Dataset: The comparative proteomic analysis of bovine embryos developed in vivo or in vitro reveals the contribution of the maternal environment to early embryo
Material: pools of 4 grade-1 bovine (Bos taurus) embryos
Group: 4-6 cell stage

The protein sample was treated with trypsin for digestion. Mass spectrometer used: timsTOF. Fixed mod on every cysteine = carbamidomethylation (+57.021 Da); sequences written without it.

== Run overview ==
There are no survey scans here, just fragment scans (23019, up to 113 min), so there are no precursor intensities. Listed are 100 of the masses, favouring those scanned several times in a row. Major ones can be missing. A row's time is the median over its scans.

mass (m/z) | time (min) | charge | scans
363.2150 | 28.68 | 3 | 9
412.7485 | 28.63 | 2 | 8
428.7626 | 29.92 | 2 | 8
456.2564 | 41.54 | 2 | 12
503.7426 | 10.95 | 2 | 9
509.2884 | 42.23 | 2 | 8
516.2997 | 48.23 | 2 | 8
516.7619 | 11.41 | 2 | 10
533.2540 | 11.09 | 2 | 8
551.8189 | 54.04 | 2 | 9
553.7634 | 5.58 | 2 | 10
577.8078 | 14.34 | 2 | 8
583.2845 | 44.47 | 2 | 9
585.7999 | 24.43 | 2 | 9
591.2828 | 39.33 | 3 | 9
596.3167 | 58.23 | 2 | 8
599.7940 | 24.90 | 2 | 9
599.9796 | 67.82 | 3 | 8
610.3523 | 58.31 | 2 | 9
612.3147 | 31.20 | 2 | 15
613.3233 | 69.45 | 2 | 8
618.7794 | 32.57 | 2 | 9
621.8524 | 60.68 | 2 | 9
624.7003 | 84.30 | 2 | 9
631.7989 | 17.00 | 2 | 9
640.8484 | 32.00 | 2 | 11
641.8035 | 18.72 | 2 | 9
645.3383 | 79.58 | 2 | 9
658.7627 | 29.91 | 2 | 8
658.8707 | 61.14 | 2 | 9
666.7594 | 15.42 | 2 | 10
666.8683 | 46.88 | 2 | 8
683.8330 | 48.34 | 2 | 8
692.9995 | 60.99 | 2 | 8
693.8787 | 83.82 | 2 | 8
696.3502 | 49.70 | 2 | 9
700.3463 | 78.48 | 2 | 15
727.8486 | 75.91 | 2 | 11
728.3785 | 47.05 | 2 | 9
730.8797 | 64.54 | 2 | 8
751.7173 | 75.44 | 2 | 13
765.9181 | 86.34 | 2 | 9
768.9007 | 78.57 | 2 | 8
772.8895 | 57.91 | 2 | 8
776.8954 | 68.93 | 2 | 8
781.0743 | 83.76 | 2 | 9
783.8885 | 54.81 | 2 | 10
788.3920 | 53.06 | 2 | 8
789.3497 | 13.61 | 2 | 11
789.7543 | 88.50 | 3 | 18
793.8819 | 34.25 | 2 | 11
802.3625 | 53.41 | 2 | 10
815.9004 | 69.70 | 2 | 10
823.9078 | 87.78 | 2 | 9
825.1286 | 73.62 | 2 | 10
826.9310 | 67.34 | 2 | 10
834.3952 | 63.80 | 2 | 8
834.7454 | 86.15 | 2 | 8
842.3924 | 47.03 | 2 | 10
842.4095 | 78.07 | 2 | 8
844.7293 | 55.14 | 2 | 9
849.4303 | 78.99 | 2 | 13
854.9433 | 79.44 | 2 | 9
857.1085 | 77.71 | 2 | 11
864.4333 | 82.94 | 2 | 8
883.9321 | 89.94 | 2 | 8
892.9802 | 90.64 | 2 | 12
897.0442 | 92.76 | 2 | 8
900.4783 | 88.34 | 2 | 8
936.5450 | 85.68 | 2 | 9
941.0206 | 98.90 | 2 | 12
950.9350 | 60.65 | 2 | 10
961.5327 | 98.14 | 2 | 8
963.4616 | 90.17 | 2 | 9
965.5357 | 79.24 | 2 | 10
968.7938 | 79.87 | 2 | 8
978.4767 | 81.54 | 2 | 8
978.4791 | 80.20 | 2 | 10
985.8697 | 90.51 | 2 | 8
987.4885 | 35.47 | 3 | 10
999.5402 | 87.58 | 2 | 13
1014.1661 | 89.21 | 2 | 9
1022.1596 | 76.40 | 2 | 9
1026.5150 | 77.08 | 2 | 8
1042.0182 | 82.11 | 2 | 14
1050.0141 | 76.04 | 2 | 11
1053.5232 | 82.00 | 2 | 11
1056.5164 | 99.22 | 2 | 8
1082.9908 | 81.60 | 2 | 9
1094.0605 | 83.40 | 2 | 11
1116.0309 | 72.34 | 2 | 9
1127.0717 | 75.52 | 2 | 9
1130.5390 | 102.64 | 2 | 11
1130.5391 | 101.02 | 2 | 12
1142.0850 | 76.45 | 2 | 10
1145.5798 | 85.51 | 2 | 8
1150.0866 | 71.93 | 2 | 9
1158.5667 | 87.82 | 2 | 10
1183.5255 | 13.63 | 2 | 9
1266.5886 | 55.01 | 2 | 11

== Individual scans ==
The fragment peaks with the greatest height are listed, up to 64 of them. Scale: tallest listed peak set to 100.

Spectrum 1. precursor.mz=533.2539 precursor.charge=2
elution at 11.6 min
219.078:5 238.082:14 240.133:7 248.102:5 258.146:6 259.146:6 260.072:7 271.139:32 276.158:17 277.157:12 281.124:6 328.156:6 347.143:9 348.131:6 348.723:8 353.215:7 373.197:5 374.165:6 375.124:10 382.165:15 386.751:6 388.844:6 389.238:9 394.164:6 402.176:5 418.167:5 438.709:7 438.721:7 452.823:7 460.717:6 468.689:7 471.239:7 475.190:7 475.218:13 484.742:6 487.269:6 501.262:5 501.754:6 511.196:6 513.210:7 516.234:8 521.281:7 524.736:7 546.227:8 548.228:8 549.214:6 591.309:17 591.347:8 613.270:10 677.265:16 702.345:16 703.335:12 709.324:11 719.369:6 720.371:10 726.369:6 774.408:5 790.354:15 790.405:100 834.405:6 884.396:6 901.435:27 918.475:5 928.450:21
Matched peaks: 248.10 a2, 258.15 y2-H2O, 271.14 int. AQA, 276.16 y2, 347.14 b3, 389.24 y3, 402.18 int. AQAM, 475.19 b4, 524.74 precursor-NH3²⁺, 546.23 b5, 591.31 y5, 613.27 b6-CH4SO, 677.27 b6, 702.35 y6-NH3, 719.37 y6, 790.35 b7, 790.41 y7, 901.44 y8-NH3, 918.48 y8
What it could be:
1. M[+15.9949]QAQAMIEK 99%

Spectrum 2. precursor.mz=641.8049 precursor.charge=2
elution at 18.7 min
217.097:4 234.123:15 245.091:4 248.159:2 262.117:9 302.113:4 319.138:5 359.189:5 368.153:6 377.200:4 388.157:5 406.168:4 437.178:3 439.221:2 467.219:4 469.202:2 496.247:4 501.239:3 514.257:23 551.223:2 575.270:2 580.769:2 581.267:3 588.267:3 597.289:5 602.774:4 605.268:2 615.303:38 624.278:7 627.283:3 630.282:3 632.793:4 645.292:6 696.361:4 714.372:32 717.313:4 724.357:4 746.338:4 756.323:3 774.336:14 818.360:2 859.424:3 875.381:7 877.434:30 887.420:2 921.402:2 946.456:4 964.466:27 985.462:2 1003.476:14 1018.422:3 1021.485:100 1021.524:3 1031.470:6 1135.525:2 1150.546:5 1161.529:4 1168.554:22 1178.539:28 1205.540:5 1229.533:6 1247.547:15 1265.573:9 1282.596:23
Matched peaks: 234.12 a2, 245.09 b2-NH3, 248.16 y2, 262.12 b2, 302.11 b3-NH3, 319.14 b3, 359.19 y3-H2O, 368.15 int. THE, 377.20 y3, 388.16 b4-H2O, 406.17 b4, 439.22 y7²⁺, 467.22 int. VTHE, 469.20 int. THET, 496.25 y4-H2O, 501.24 int. YVTH, 514.26 y4, 551.22 b5-H2O, 597.29 y5-H2O, 615.30 y5, 632.79 precursor-H2O²⁺, 696.36 y6-H2O, 714.37 y6, 859.42 y7-H2O, 877.43 y7, 946.46 y8-H2O, 964.47 y8, 1003.48 y9-H2O, 1018.42 b9-NH3, 1021.49 y9, 1150.55 y10-H2O, 1168.55 y10, 1282.60 precursor
What it could be:
1. NFGSYVTHETK 99%

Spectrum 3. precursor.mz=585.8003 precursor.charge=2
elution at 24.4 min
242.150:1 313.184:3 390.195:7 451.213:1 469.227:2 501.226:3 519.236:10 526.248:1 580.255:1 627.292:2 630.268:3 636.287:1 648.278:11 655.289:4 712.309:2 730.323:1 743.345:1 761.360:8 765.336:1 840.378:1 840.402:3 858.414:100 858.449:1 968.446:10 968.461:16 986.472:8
Matched peaks: 242.15 int. LQ, 313.18 b3, 390.20 y4, 469.23 int. PLEE, 501.23 y5-H2O, 519.24 y5, 526.25 int. PLEEG, 630.27 y6-H2O, 648.28 y6, 655.29 int. PLEEGE, 743.35 y7-H2O, 761.36 y7, 840.40 y8-H2O, 858.41 y8, 968.46 y9-H2O, 986.47 y9
What it could be:
1. ALQPLEEGEGK 99%

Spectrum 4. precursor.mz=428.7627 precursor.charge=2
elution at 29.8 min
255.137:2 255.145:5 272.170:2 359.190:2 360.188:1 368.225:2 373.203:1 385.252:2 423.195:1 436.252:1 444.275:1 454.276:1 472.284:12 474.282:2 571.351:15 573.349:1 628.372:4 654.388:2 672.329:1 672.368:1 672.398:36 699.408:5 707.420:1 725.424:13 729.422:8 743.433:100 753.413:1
Matched peaks: 373.20 y3, 385.25 b4, 454.28 y4-H2O, 472.28 y4, 571.35 y5, 654.39 y6-H2O, 672.40 y6, 725.42 y7-H2O, 743.43 y7
What it could be:
1. LATVVPEK 90%

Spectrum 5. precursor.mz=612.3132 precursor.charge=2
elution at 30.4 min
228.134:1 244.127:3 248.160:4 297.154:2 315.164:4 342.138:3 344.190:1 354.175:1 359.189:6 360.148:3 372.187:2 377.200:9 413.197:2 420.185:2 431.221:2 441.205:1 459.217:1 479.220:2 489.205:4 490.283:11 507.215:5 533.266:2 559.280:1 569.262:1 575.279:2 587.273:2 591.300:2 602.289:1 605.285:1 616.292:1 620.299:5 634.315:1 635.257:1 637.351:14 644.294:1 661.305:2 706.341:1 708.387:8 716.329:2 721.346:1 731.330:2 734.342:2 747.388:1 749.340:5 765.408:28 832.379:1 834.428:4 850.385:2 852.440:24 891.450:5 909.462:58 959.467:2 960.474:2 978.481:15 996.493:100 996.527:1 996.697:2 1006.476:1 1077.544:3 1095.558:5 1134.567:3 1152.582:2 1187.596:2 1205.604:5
Matched peaks: 228.13 b3, 244.13 int. GVS, 248.16 y2, 297.15 b4-H2O, 315.16 b4, 344.19 a5, 354.18 b5-H2O, 359.19 y3-H2O, 372.19 b5, 377.20 y3, 431.22 a6, 441.21 b6-H2O, 459.22 b6, 490.28 y4, 559.28 a8, 569.26 b8-H2O, 587.27 b8, 637.35 y5, 708.39 y6, 716.33 b9-H2O, 734.34 b9, 765.41 y7, 834.43 y8-H2O, 852.44 y8, 891.45 y9-H2O, 909.46 y9, 978.48 y10-H2O, 996.49 y10, 1077.54 y11-H2O, 1095.56 y11, 1134.57 y12-H2O, 1152.58 y12
What it could be:
1. AGVSGSGAFIETK 99%

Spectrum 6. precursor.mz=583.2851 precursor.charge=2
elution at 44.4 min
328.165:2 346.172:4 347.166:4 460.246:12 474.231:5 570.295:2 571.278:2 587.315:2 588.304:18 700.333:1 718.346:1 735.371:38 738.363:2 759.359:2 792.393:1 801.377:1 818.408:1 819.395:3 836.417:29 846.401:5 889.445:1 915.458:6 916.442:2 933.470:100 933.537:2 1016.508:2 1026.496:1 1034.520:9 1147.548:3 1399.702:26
Matched peaks: 328.17 int. PTF-H2O, 346.17 int. PTF, 347.17 y3, 460.25 y4, 474.23 int. PTFQ, 570.30 y5-H2O, 571.28 y5-NH3, 587.32 int. PTFQL, 588.30 y5, 718.35 y6-NH3, 735.37 y6, 818.41 y7-H2O, 819.40 b7, 836.42 y7, 915.46 y8-H2O, 916.44 y8-NH3, 933.47 y8, 1016.51 y9-H2O, 1034.52 y9
What it could be:
1. MTPTFQLGDR 99%

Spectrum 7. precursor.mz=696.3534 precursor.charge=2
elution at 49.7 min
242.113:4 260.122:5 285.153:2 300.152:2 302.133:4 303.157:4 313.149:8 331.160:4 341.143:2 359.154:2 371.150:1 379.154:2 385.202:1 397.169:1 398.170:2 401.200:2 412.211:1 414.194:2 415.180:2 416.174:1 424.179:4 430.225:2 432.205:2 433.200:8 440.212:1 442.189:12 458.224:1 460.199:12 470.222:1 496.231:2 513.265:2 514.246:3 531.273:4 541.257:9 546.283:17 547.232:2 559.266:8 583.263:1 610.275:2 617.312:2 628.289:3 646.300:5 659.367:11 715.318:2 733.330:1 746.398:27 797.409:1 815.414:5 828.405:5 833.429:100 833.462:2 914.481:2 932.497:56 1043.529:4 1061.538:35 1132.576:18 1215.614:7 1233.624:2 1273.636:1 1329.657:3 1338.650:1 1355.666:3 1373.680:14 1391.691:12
Matched peaks: 242.11 b3-H2O, 260.12 b3, 300.15 int. AEV, 302.13 int. TAE, 313.15 b4-H2O, 331.16 b4, 359.15 int. GTAE, 401.20 int. TAEV, 416.17 y3-NH3, 432.21 a5, 433.20 y3, 442.19 b5-H2O, 460.20 b5, 531.27 y9²⁺, 541.26 b6-H2O, 546.28 y4, 559.27 b6, 617.31 y11²⁺, 628.29 b7-H2O, 646.30 b7, 659.37 y5, 715.32 b8-H2O, 733.33 b8, 746.40 y6, 815.41 y7-H2O, 828.41 b9-H2O, 833.43 y7, 914.48 y8-H2O, 932.50 y8, 1043.53 y9-H2O, 1061.54 y9, 1132.58 y10, 1215.61 y11-H2O, 1233.62 y11, 1391.69 precursor
What it could be:
1. TGTAEVSSILEER 99%

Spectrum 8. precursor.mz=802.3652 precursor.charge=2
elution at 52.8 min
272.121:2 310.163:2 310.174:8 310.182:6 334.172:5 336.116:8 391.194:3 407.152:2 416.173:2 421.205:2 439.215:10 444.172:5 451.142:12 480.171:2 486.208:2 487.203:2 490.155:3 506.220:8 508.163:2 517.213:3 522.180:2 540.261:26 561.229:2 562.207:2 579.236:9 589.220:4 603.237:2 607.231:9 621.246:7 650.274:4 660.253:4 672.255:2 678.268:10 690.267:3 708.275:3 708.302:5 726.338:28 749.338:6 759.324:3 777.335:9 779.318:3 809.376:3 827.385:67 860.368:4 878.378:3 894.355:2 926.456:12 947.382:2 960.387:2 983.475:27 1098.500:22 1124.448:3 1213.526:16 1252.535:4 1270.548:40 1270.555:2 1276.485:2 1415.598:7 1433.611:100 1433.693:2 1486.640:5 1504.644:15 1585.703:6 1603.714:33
Matched peaks: 272.12 int. DGV, 310.17 y2, 334.17 b3, 336.12 int. YGD, 391.19 b4, 407.15 int. AYGD, 421.21 y3-H2O, 439.22 y3, 451.14 int. YGDD, 506.22 b5, 540.26 y4, 603.24 b6-H2O, 621.25 b6, 650.27 a7, 660.25 b7-H2O, 678.27 b7, 708.30 y12-H2O²⁺, 726.34 y5, 749.34 a8, 759.32 b8-H2O, 777.34 b8, 809.38 y6-H2O, 827.39 y6, 860.37 b9-H2O, 878.38 b9, 926.46 y7, 983.48 y8, 1098.50 y9, 1213.53 y10, 1252.54 y11-H2O, 1270.56 y11, 1415.60 y12-H2O, 1433.61 y12, 1486.64 y13-H2O, 1504.64 y13, 1603.71 precursor
What it could be:
1. VAYGDDGVTWTEYK 99%

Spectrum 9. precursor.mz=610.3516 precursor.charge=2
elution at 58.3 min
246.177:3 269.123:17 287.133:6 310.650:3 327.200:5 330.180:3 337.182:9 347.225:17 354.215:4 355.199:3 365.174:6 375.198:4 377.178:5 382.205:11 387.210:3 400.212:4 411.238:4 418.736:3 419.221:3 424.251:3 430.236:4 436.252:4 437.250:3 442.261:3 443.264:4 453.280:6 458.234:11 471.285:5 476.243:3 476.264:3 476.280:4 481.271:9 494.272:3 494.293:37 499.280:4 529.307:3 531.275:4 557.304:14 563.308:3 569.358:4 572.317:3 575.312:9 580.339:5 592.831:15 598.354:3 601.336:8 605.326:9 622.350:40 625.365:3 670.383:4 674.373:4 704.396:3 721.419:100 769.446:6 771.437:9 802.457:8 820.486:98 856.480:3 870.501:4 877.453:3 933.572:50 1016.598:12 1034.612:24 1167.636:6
Matched peaks: 246.18 y2, 269.12 b3-H2O, 287.13 b3, 327.20 int. VVQ, 347.23 y3, 375.20 int. VQF, 377.18 int. QFT, 382.21 b4-H2O, 400.21 b4, 442.26 int. QTLV, 471.29 a5, 476.24 int. VQFT, 476.28 y4-H2O, 481.27 b5-H2O, 494.29 y4, 499.28 b5, 580.34 b6-H2O, 598.35 b6, 601.34 precursor-H2O²⁺, 605.33 y5-NH3, 622.35 y5, 704.40 y6-NH3, 721.42 y6, 820.49 y7, 933.57 y8, 1016.60 y9-H2O, 1034.61 y9
What it could be:
1. GQTLVVQFTVK 99%

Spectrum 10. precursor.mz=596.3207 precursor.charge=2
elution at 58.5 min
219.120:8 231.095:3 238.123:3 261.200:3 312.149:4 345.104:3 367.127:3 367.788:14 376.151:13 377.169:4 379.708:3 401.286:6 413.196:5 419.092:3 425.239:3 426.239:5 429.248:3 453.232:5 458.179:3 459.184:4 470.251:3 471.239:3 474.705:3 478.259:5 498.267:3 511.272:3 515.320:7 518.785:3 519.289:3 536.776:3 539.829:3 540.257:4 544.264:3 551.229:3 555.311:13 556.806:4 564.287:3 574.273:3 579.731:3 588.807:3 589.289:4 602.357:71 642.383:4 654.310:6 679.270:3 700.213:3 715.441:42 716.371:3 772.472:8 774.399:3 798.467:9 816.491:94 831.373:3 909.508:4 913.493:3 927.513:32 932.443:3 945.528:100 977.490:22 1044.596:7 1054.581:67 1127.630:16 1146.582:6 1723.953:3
Matched peaks: 231.10 int. ET, 376.15 b3, 401.29 y3, 459.18 b4-H2O, 602.36 y5, 715.44 y6, 816.49 y7, 927.51 y8-H2O, 945.53 y8, 1044.60 y9
What it could be:
1. M[+15.9949]VETLSNLLR 99%

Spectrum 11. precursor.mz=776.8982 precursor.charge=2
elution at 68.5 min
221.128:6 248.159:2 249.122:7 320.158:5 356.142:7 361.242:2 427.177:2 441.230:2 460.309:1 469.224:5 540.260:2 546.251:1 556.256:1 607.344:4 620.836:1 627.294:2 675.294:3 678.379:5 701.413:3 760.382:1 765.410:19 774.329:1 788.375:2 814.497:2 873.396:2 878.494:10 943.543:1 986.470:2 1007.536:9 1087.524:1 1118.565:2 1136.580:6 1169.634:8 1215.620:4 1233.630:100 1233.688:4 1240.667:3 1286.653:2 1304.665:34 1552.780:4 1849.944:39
Matched peaks: 221.13 a2, 248.16 y2, 249.12 b2, 320.16 b3, 356.14 int. PEE, 361.24 y3, 427.18 int. APEE, 460.31 y4, 469.22 int. PEEI, 546.25 b5, 556.26 int. PEEIS, 607.34 y5, 627.29 int. PEEISA, 675.29 b6, 678.38 y6, 701.41 y7-CH4SO, 760.38 a7, 765.41 y7, 788.38 b7, 814.50 y8-CH4SO, 878.49 y8, 943.54 y9-CH4SO, 1007.54 y9, 1118.57 y10-H2O, 1136.58 y10, 1169.63 y11-CH4SO, 1215.62 y11-H2O, 1233.63 y11, 1240.67 y12-CH4SO, 1286.65 y12-H2O, 1304.67 y12, 1552.78 precursor
What it could be:
1. TFAPEEISAM[+15.9949]VLTK 99%

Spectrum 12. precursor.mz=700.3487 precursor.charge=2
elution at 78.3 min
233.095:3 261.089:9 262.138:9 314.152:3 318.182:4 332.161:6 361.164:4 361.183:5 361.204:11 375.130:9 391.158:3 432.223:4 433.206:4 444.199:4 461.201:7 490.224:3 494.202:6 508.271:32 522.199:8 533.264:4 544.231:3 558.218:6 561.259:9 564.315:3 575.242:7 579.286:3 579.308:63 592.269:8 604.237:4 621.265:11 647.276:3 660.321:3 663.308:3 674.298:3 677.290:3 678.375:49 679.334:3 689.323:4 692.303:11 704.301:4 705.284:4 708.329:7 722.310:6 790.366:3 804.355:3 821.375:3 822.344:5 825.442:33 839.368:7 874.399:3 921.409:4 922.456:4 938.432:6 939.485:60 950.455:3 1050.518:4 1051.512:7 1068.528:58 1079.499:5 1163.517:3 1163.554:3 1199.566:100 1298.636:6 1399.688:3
Matched peaks: 233.10 int. ME-CO, 261.09 int. ME, 262.14 y2, 314.15 b3-H2O, 332.16 b3, 361.18 int. NFV, 361.20 y3, 375.13 int. MEN, 391.16 int. ENF, 432.22 int. NFVA, 433.21 a4, 461.20 b4, 490.22 int. ENFV, 508.27 y4, 522.20 int. MENF, 558.22 b5-NH3, 575.24 b5, 579.31 y5, 678.38 y6, 704.30 b6-H2O, 705.28 b6-NH3, 722.31 b6, 804.36 b7-NH3, 821.38 b7, 825.44 y7, 874.40 b8-H2O, 922.46 y8-NH3, 939.49 y8, 1050.52 y9-H2O, 1068.53 y9, 1199.57 y10, 1298.64 y11, 1399.69 precursor
What it could be:
1. TVMENFVAFVDK 99%

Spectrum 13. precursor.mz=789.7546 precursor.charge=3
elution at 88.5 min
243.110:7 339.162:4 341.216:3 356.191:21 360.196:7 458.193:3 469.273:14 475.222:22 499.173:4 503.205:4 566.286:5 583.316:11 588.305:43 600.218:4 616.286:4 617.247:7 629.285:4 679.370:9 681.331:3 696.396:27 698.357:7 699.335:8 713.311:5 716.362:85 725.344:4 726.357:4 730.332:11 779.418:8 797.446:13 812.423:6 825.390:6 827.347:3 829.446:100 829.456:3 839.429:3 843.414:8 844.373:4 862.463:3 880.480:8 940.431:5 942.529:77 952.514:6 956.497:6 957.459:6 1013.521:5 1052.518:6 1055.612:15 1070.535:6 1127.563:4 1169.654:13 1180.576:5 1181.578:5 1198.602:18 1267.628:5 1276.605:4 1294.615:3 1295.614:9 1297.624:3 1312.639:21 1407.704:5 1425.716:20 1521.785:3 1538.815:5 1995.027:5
Matched peaks: 243.11 b2, 339.16 b3-NH3, 341.22 int. ILN, 356.19 b3, 360.20 y3, 458.19 y4-NH3, 469.27 b4, 475.22 y4, 566.29 b5-NH3, 583.32 b5, 588.31 y5, 679.37 b6-NH3, 696.40 b6, 698.36 y6-H2O, 699.34 y6-NH3, 716.36 y6, 797.45 b7, 812.42 y7-NH3, 829.45 y7, 880.48 b8-H2O, 942.53 y8, 1013.52 b9, 1055.61 y9, 1127.56 b10, 1169.65 y10, 1180.58 b11-H2O, 1181.58 b11-NH3, 1198.60 b11, 1295.61 b12-NH3, 1312.64 b12, 1407.70 b13-H2O, 1425.72 b13, 1521.79 b14-NH3, 1538.82 b14, 1995.03 y18-NH3
What it could be:
1. NQILNLTTDNANILLQIDNAR 99%

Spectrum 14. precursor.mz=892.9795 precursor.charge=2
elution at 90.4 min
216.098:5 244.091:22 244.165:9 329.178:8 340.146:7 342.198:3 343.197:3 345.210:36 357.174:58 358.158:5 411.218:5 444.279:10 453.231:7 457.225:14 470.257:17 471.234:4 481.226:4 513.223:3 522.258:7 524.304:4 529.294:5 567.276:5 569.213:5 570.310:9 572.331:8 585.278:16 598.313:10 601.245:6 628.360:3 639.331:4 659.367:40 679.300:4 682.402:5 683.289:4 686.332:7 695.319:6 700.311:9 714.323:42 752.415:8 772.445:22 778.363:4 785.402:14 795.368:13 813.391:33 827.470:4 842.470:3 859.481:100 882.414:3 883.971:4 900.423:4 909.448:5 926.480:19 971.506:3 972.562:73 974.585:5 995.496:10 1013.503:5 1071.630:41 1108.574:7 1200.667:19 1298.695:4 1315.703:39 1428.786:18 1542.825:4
Matched peaks: 216.10 a2, 244.09 b2, 244.17 y2, 329.18 a3, 340.15 b3-NH3, 342.20 int. ILD, 345.21 y3, 357.17 b3, 358.16 int. LDE, 444.28 y4, 453.23 b4-NH3, 457.23 int. LDEV, 470.26 b4, 567.28 b5-H2O, 572.33 y5, 585.28 b5, 659.37 y6, 686.33 a6, 714.32 b6, 772.45 y7, 785.40 a7, 813.39 b7, 859.48 y8, 883.97 precursor-H2O²⁺, 909.45 b8-NH3, 926.48 b8, 972.56 y9, 995.50 b9-H2O, 1013.50 b9, 1071.63 y10, 1108.57 b10-H2O, 1200.67 y11, 1315.70 y12, 1428.79 y13
What it could be:
1. NEILDEVISLSQVTPK 99%

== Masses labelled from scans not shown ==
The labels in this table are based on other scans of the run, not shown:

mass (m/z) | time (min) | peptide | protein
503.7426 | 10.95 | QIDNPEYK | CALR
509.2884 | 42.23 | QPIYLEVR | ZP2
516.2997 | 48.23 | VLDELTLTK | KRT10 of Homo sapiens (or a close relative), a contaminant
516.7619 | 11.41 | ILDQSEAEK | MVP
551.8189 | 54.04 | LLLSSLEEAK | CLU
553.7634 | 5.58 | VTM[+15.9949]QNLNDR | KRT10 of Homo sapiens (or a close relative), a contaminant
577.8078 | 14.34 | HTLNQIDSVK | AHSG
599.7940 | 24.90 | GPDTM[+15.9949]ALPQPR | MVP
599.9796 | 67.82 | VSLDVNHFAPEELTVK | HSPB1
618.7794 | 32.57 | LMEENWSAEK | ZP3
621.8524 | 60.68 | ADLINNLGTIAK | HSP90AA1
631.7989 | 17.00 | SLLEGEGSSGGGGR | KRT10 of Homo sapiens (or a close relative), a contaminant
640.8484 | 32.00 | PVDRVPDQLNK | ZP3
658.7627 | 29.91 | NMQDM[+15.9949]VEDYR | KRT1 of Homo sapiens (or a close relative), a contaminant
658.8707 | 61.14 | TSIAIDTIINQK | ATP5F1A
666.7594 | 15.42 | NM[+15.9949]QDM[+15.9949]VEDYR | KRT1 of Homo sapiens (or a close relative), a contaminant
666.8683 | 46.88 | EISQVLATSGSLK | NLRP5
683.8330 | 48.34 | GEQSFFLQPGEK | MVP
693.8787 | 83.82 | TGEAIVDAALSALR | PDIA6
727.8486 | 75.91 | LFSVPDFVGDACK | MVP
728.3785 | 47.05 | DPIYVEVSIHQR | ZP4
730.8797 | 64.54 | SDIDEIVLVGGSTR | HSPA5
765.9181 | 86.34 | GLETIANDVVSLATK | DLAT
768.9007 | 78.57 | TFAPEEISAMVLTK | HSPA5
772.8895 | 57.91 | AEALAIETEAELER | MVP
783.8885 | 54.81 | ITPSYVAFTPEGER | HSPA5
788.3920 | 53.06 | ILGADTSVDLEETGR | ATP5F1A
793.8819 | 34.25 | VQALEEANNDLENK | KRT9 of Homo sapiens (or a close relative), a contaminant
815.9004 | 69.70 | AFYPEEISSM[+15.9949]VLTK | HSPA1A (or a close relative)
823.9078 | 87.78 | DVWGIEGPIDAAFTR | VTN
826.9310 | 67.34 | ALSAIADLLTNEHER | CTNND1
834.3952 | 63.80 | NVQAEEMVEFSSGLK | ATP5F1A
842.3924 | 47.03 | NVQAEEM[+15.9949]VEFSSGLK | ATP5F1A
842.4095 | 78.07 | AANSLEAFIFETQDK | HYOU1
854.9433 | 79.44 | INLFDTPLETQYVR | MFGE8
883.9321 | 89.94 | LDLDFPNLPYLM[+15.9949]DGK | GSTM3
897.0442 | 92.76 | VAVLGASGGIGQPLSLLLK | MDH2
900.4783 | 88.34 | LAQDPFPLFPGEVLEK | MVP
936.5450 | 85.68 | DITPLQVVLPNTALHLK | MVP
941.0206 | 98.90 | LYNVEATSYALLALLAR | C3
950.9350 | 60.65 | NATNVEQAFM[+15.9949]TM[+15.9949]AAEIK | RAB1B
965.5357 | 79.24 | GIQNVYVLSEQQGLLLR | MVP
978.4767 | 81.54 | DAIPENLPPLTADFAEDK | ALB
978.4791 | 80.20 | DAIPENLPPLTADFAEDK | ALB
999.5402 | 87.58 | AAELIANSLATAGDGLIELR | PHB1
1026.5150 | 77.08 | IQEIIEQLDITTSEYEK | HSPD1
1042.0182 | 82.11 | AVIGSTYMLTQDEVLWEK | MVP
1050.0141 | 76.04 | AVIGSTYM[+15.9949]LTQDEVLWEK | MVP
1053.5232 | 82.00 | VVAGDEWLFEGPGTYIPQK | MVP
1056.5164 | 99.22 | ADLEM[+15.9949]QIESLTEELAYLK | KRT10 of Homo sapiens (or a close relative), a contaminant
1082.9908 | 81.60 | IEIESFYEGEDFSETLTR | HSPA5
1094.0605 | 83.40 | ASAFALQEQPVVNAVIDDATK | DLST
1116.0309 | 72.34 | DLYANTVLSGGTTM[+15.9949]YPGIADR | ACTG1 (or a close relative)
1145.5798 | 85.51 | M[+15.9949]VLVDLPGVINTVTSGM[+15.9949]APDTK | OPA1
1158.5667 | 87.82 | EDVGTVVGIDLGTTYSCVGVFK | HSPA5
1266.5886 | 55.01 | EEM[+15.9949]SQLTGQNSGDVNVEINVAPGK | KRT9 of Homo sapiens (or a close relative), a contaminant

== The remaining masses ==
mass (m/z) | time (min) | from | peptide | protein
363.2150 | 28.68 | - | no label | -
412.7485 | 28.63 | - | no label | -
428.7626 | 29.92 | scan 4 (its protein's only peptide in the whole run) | LATVVPEK | SLAMF9 (rests on one peptide)
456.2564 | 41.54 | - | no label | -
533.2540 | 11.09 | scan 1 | M[+15.9949]QAQAMIEK | SLC25A24
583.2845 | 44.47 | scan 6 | MTPTFQLGDR | ZP3
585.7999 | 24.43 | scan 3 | ALQPLEEGEGK | MVP
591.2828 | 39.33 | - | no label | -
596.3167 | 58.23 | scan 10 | M[+15.9949]VETLSNLLR | LIG1
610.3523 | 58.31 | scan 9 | GQTLVVQFTVK | CALR
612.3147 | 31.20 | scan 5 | AGVSGSGAFIETK | ZP4
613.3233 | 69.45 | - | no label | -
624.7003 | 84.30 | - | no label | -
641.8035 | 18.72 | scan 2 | NFGSYVTHETK | DYNLL1 (or a close relative)
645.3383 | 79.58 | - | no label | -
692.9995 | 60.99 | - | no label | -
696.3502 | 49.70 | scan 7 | TGTAEVSSILEER | ATP5F1A
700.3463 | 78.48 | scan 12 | TVMENFVAFVDK | ALB
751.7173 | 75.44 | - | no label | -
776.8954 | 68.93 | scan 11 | TFAPEEISAM[+15.9949]VLTK | HSPA5
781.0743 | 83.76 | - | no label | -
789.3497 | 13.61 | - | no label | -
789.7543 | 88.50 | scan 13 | NQILNLTTDNANILLQIDNAR | KRT10 of Homo sapiens (or a close relative), a contaminant
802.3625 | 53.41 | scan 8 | VAYGDDGVTWTEYK | MFGE8
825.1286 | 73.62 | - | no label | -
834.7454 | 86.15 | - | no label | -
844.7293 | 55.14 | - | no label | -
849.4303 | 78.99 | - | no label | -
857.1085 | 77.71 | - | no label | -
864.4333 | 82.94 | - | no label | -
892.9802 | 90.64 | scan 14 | NEILDEVISLSQVTPK | OPA1
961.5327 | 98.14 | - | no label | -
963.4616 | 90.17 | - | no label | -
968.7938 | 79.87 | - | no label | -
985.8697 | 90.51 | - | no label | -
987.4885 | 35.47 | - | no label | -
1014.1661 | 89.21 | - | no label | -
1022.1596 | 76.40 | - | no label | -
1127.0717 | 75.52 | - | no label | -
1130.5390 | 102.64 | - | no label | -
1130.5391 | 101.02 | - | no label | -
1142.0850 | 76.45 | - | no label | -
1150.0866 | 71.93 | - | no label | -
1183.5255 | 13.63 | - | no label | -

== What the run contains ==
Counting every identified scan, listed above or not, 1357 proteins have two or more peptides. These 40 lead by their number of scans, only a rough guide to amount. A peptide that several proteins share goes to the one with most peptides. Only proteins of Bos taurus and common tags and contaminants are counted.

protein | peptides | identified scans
Major vault protein (MVP, Q3SYU9) | 53 | 526
Albumin (ALB, P02769) | 31 | 310
Keratin, type II cytoskeletal 1 (KRT1, P04264, Homo sapiens), a common contaminant | 42 | 288
Keratin, type I cytoskeletal 10 (KRT10, P13645, Homo sapiens), a common contaminant | 28 | 220
Zona pellucida sperm-binding protein 4 (ZP4, Q9BH11) | 17 | 215
Endoplasmic reticulum chaperone BiP (HSPA5, Q0VCX2) | 36 | 184
Cytoplasmic dynein 1 heavy chain 1 (DYNC1H1, E1BDX8) | 100 | 174
Keratin, type I cytoskeletal 9 (KRT9, P35527, Homo sapiens), a common contaminant | 25 | 171
Dynamin-like GTPase OPA1, mitochondrial (OPA1, A0A3Q1LJL3) | 41 | 143
Zona pellucida sperm-binding protein 2 (ZP2, Q9BH10) | 20 | 133
Trypsin (P00761, Sus scrofa), a common contaminant | 15 | 127
NACHT, LRR and PYD domains-containing protein 5 (NLRP5, Q647I9) | 37 | 120
Keratin, type II cytoskeletal 2 epidermal (KRT2, P35908, Homo sapiens), a common contaminant | 29 | 112
Hypoxia up-regulated protein 1 (HYOU1, A0A3Q1MJM1) | 27 | 110
Zona pellucida sperm-binding protein 3 (ZP3, P48830) | 20 | 107
enoyl-CoA hydratase (HADHA, A0A3Q1NDR1) | 22 | 106
Endoplasmin (HSP90B1, Q95M18) | 34 | 101
Complement C3 (C3, Q2UVX4) | 22 | 101
60 kDa heat shock protein, mitochondrial (HSPD1, P31081) | 27 | 96
Protein disulfide-isomerase A3 (PDIA3, P38657) | 25 | 96
Myosin-10 (MYH10, Q27991) | 54 | 94
Protein disulfide-isomerase A4 (PDIA4, Q29RV1) | 30 | 94
Transitional endoplasmic reticulum ATPase (VCP, Q3ZBT1) | 32 | 86
ATP synthase F(1) complex subunit alpha, mitochondrial (ATP5F1A, P19483) | 19 | 86
Extended synaptotagmin-1 (ESYT1, A0JN43) | 31 | 84
Heat shock cognate 71 kDa protein (HSPA8, P19120) | 22 | 83
Actin, cytoplasmic 2 (ACTG1, P63258) | 20 | 83
ATP synthase F(1) complex catalytic subunit beta, mitochondrial (ATP5F1B, P00829) | 21 | 82
Lactadherin (MFGE8, Q95114) | 19 | 75
Clathrin heavy chain 1 (CLTC, P49951) | 40 | 74
Mitochondrial adenyl nucleotide antiporter SLC25A24 (SLC25A24, A5PJZ1) | 23 | 72
Protein disulfide-isomerase (P4HB, P05307) | 21 | 72
NLR family pyrin domain containing 8 (NLRP8, E1BL33) | 30 | 71
NLR family pyrin domain containing 13 (NLRP13, G3MYV6) | 26 | 70
Stress-70 protein, mitochondrial (HSPA9, Q3ZCH0) | 25 | 69
DNA ligase (LIG1, A0A3S5ZPU0) | 28 | 68
MICOS complex subunit MIC60 (IMMT, F1MXX0) | 20 | 67
Cytoskeleton-associated protein 5 (CKAP5, A0AAA9T894) | 42 | 64
Glutathione S-transferase (GSTM3, Q2KIV8) | 14 | 62
C-1-tetrahydrofolate synthase, cytoplasmic (MTHFD1, A4FUD0) | 29 | 60

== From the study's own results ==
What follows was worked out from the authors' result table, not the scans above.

== Protein abundance across bovine preimplantation stages: 4–6 cell, 8–12 cell and blastocyst embryos ==

Pools of grade-1 bovine embryos were collected at the 4–6 cell, 8–12 cell and blastocyst stages and analysed whole by label-free mass spectrometry. The embryos come from one series of a study comparing embryos conceived in superovulated cows with embryos fertilised and cultured in protein-free synthetic oviduct fluid, but which of the two origins this series represents is not recorded. In cattle, the embryonic genome becomes active between the 8- and 16-cell stages, so cleavage-stage embryos rely largely on proteins stored in the oocyte, while blastocysts have formed a trophectoderm epithelium and an inner cell mass.

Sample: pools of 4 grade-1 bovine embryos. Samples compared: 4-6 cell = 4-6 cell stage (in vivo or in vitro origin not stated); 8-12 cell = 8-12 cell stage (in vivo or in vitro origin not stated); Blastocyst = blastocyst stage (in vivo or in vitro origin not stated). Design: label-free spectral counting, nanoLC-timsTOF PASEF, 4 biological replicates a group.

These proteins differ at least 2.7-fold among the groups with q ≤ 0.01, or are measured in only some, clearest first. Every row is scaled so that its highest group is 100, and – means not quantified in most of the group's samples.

Symbol	Protein name	4-6 cell	8-12 cell	Blastocyst
KRT8	Keratin, type II cytoskeletal 8	–	<1	100
KRT18	Keratin 18	2	3	100
FLNB	Filamin B	3	5	100
FN1	Fibronectin	3	4	100
NHERF1	Na(+)/H(+) exchange regulatory cofactor NHE-RF1	6	3	100
SPTBN1	Spectrin beta chain	100	55	4
PTBP1	Polypyrimidine tract-binding protein 1	3	5	100
SND1	Staphylococcal nuclease domain-containing protein 1	–	4	100
DHX9	ATP-dependent RNA helicase A	4	5	100
MYH9	Myosin heavy chain 9	12	16	100
CLIP1	CAP-Gly domain containing linker protein 1	5	–	100
AKAP12	A-kinase anchoring protein 12	8	7	100
FASN	3-hydroxyacyl-[acyl-carrier-protein] dehydratase	4	–	100
HNRNPK	Heterogeneous nuclear ribonucleoprotein K	8	22	100
LMNB1	Lamin B1	4	11	100
CKB	Creatine kinase B-type	10	6	100
ANXA1	Annexin A1	5	–	100
HNRNPM	Heterogeneous nuclear ribonucleoprotein M	5	5	100
UGGT2	UDP-glucose glycoprotein glucosyltransferase 2	99	100	9
CGN	Cingulin	6	–	100
EFTUD2	116 kDa U5 small nuclear ribonucleoprotein component	6	–	100
DDX17	RNA helicase	–	5	100
DSP	Desmoplakin	12	4	100
HNRNPH1	Heterogeneous nuclear ribonucleoprotein H1	4	–	100
TACC3	TACC3 protein	100	100	10
PABPC1	Polyadenylate-binding protein 1	7	5	100
HNRNPL	Heterogeneous nuclear ribonucleoprotein L	13	6	100
RRBP1	Ribosome binding protein 1	11	12	100
EIF4A3	Eukaryotic initiation factor 4A-III	7	8	100
NUMA1	Nuclear mitotic apparatus protein 1	11	8	100
EEF2	Elongation factor 2	9	16	100
LETM1	Mitochondrial proton/calcium exchanger protein	7	16	100
HNRPC	Heterogeneous nuclear ribonucleoprotein C (C1/C2)	16	9	100
EIF3E	Eukaryotic translation initiation factor 3 subunit E	8	9	100
ORM1	Alpha-1-acid glycoprotein	69	100	9
LMNA	Lamin A/C	12	21	100
HK2	Hexokinase	10	21	100
LRPAP1	LDL receptor related protein associated protein 1	11	12	100
HDLBP	High density lipoprotein binding protein	11	5	100
ANXA2	Annexin A2	9	9	100
PC	Pyruvate carboxylase, mitochondrial	8	11	100
SF3B1	Splicing factor 3b subunit 1	24	10	100
MACF1	Microtubule actin crosslinking factor 1	–	10	100
PLIN3	Perilipin	10	28	100
ACSL5	Acyl-CoA synthetase long-chain family member 5	82	100	14
LGALS3	Galectin	25	17	100
SERPINA3-2/SERPINA3-1	Serpin A3-2	78	100	7
YBX1	Y-box-binding protein 1	15	19	100
TJP1	Tight junction protein 1	12	14	100
SFPQ	Splicing factor proline and glutamine rich	8	17	100
ACTN1	Alpha-actinin-1	12	20	100
CPNE3	CPNE3 protein	11	–	100
SLC2A3	Solute carrier family 2, facilitated glucose transporter member 3	13	26	100
SPTAN1	Spectrin alpha, non-erythrocytic 1	100	63	13
EIF3L	Eukaryotic translation initiation factor 3 subunit L	14	15	100
MCM4	DNA helicase	15	14	100
AFDN	Afadin, adherens junction formation factor	13	15	100
COCH	Cochlin	100	98	15
HNRNPA1	Heterogeneous nuclear ribonucleoprotein A1	12	18	100
KPNA7	Importin subunit alpha-8	100	81	19
p97bcnt2	Bucentaur-2	100	61	17
SSB	Lupus La protein homolog	11	24	100
EIF3A	Eukaryotic translation initiation factor 3 subunit A	12	16	100
RPS3	Small ribosomal subunit protein uS3	21	24	100
RPS2	Small ribosomal subunit protein uS5	25	16	100
SYNCRIP	Synaptotagmin binding cytoplasmic RNA interacting protein	12	22	100
NPM2	Nucleophosmin/nucleoplasmin 2	100	88	16
HNRNPA2B1	Heterogeneous nuclear ribonucleoproteins A2/B1	8	13	100
LOC515333	ATP binding cassette subfamily C member 4	17	13	100
PALM3	Paralemmin 3	100	64	12
RPS4	Small ribosomal subunit protein eS4	12	20	100
NACA	Nascent polypeptide-associated complex subunit alpha	17	17	100
JUP	Junction plakoglobin	23	11	100
H2AC20	Histone H2A type 2-C	22	28	100
RPS17	40S ribosomal protein S17	16	12	100
ANXA6	Annexin A6	28	26	100
POR	NADPH--cytochrome P450 reductase	100	81	22
MCM3	DNA replication licensing factor MCM3	14	31	100
ACTN4	Alpha-actinin-4	22	36	100
PIWIL3	PIWIL3	100	84	12
G3BP1	Ras GTPase-activating protein-binding protein 1	17	14	100
BAIAP2	BAR/IMD domain-containing adapter protein 2	10	–	100
AP2A2	AP-2 complex subunit alpha-2	100	45	20
MESD	LRP chaperone MESD	100	65	22
H1-3/H1-2	Histone H1.3	17	47	100
ATAD3	ATPase family AAA domain-containing protein 3	14	25	100
HNRNPU	Heterogeneous nuclear ribonucleoprotein U	23	15	100
MYO5B	Myosin VB	100	100	32
RIF1	Replication timing regulatory factor 1	16	16	100
CDK5	Cyclin-dependent kinase 5	90	100	28
HNRNPD	Heterogeneous nuclear ribonucleoprotein D	18	29	100
RPL3	Large ribosomal subunit protein uL3	28	19	100
CFDP2	Craniofacial development protein 2	19	17	100
EIF3B	Eukaryotic translation initiation factor 3 subunit B	16	16	100
HNRNPH3	Heterogeneous nuclear ribonucleoprotein H3	21	24	100
RPSA	Small ribosomal subunit protein uS2	18	34	100
DYNC1LI1	Dynein light intermediate chain	100	68	20
EIF2S2	Eukaryotic translation initiation factor 2 subunit 2	25	27	100
G3N0Q3	CULLIN_2 domain-containing protein	48	100	19
CAP1	Adenylyl cyclase-associated protein 1	20	26	100
TLN2	Talin 2	100	68	14
RPS24	Small ribosomal subunit protein eS24	19	20	100
CKAP4	Cytoskeleton associated protein 4	32	27	100
RPS6	Small ribosomal subunit protein eS6	19	23	100
DDX6	RNA helicase	100	74	27
HSPA4L	Heat shock protein family A (Hsp70) member 4 like	96	100	29
CKAP5	Cytoskeleton associated protein 5	100	95	35
PLEC	Plectin	21	27	100
RPS8	Small ribosomal subunit protein eS8	28	32	100
RPS3A	Small ribosomal subunit protein eS1	20	19	100
SMC4	Structural maintenance of chromosomes protein	22	16	100
GOLGB1	Golgin B1	54	30	100
RPL10A	Large ribosomal subunit protein uL1	19	21	100
CDH1	Cadherin-1	25	32	100
SNRNP200	Small nuclear ribonucleoprotein U5 subunit 200	–	17	100
MCM6	DNA replication licensing factor MCM6	25	17	100
GLUD1	Glutamate dehydrogenase 1, mitochondrial	24	22	100
SERPINA3-7	Serpin A3-7	66	100	23
CARS1	Cysteinyl-tRNA synthetase	26	36	100
ITPR1	Inositol 1,4,5-trisphosphate receptor type 1	100	84	23
RPL6	Large ribosomal subunit protein eL6	33	26	100
HMOX2	Heme oxygenase (biliverdin-producing)	100	82	24
RPL4	Large ribosomal subunit protein uL4	29	31	100
ATP2A2	Calcium-transporting ATPase	31	26	100
QARS1	Glutamine--tRNA ligase	25	27	100
CALU	Calumenin	100	82	35
P4HA1	Prolyl 4-hydroxylase subunit alpha-1	93	100	25
RPL7	Large ribosomal subunit protein uL30	27	38	100
AGT	Angiotensinogen	54	100	23
SEPTIN7	Septin-7	22	40	100
LIG1	DNA ligase	100	100	34
CLIC1	Chloride intracellular channel protein 1	39	28	100
LAMTOR5	Ragulator complex protein LAMTOR5	100	98	29
NDC1	Nucleoporin NDC1	94	100	27
ESYT1	Extended synaptotagmin 1	95	100	37
PARP1	Poly [ADP-ribose] polymerase	35	34	100
DYNLL1	Dynein light chain 1, cytoplasmic	53	100	29
RPL7A	Large ribosomal subunit protein eL8	34	26	100
RAB21	Ras-related protein Rab-21	83	100	31
MYO1C	Unconventional myosin-Ic	32	37	100
SEC22B	SEC22 homolog B, vesicle trafficking protein	100	85	31
EIF3C	Eukaryotic translation initiation factor 3 subunit C	30	34	100
RPL17	Large ribosomal subunit protein uL22	50	28	100
LOC112445649	Histone H4	32	59	100
RBMX	RNA-binding motif protein, X chromosome	–	26	100
RPL23	Large ribosomal subunit protein uL14	34	40	100
GCAT	2-amino-3-ketobutyrate coenzyme A ligase, mitochondrial	100	79	37
CS	Citrate synthase, mitochondrial	36	44	100
COBLL1	Cobl domain-containing protein	36	28	100
GNAI2	G protein subunit alpha i2	–	32	100
UGGT1	UDP-glucose glycoprotein glucosyltransferase 1	46	33	100
NCL	Nucleolin	37	44	100
CLGN	Calmegin	100	80	32
PDIA5	Protein disulfide-isomerase A5	93	100	36
TPD52L2	TPD52 like 2	100	96	37
PARK7	Parkinson disease protein 7 homolog	100	90	36

Keratins 8 and 18, the intermediate filaments of the trophectoderm epithelium, peak sharply in blastocysts, as do many RNA-binding and translation proteins such as hnRNPs, PABPC1, EEF2 and EIF3A, which fits protein synthesis rising after genome activation. A smaller set, including spectrin beta, TACC3 and UGGT2, is highest at cleavage stages and falls by the blastocyst, as expected for stores inherited from the oocyte. Because the origin of these embryos is not stated, note that embryos developed in the reproductive tract also take up proteins from oviduct fluid.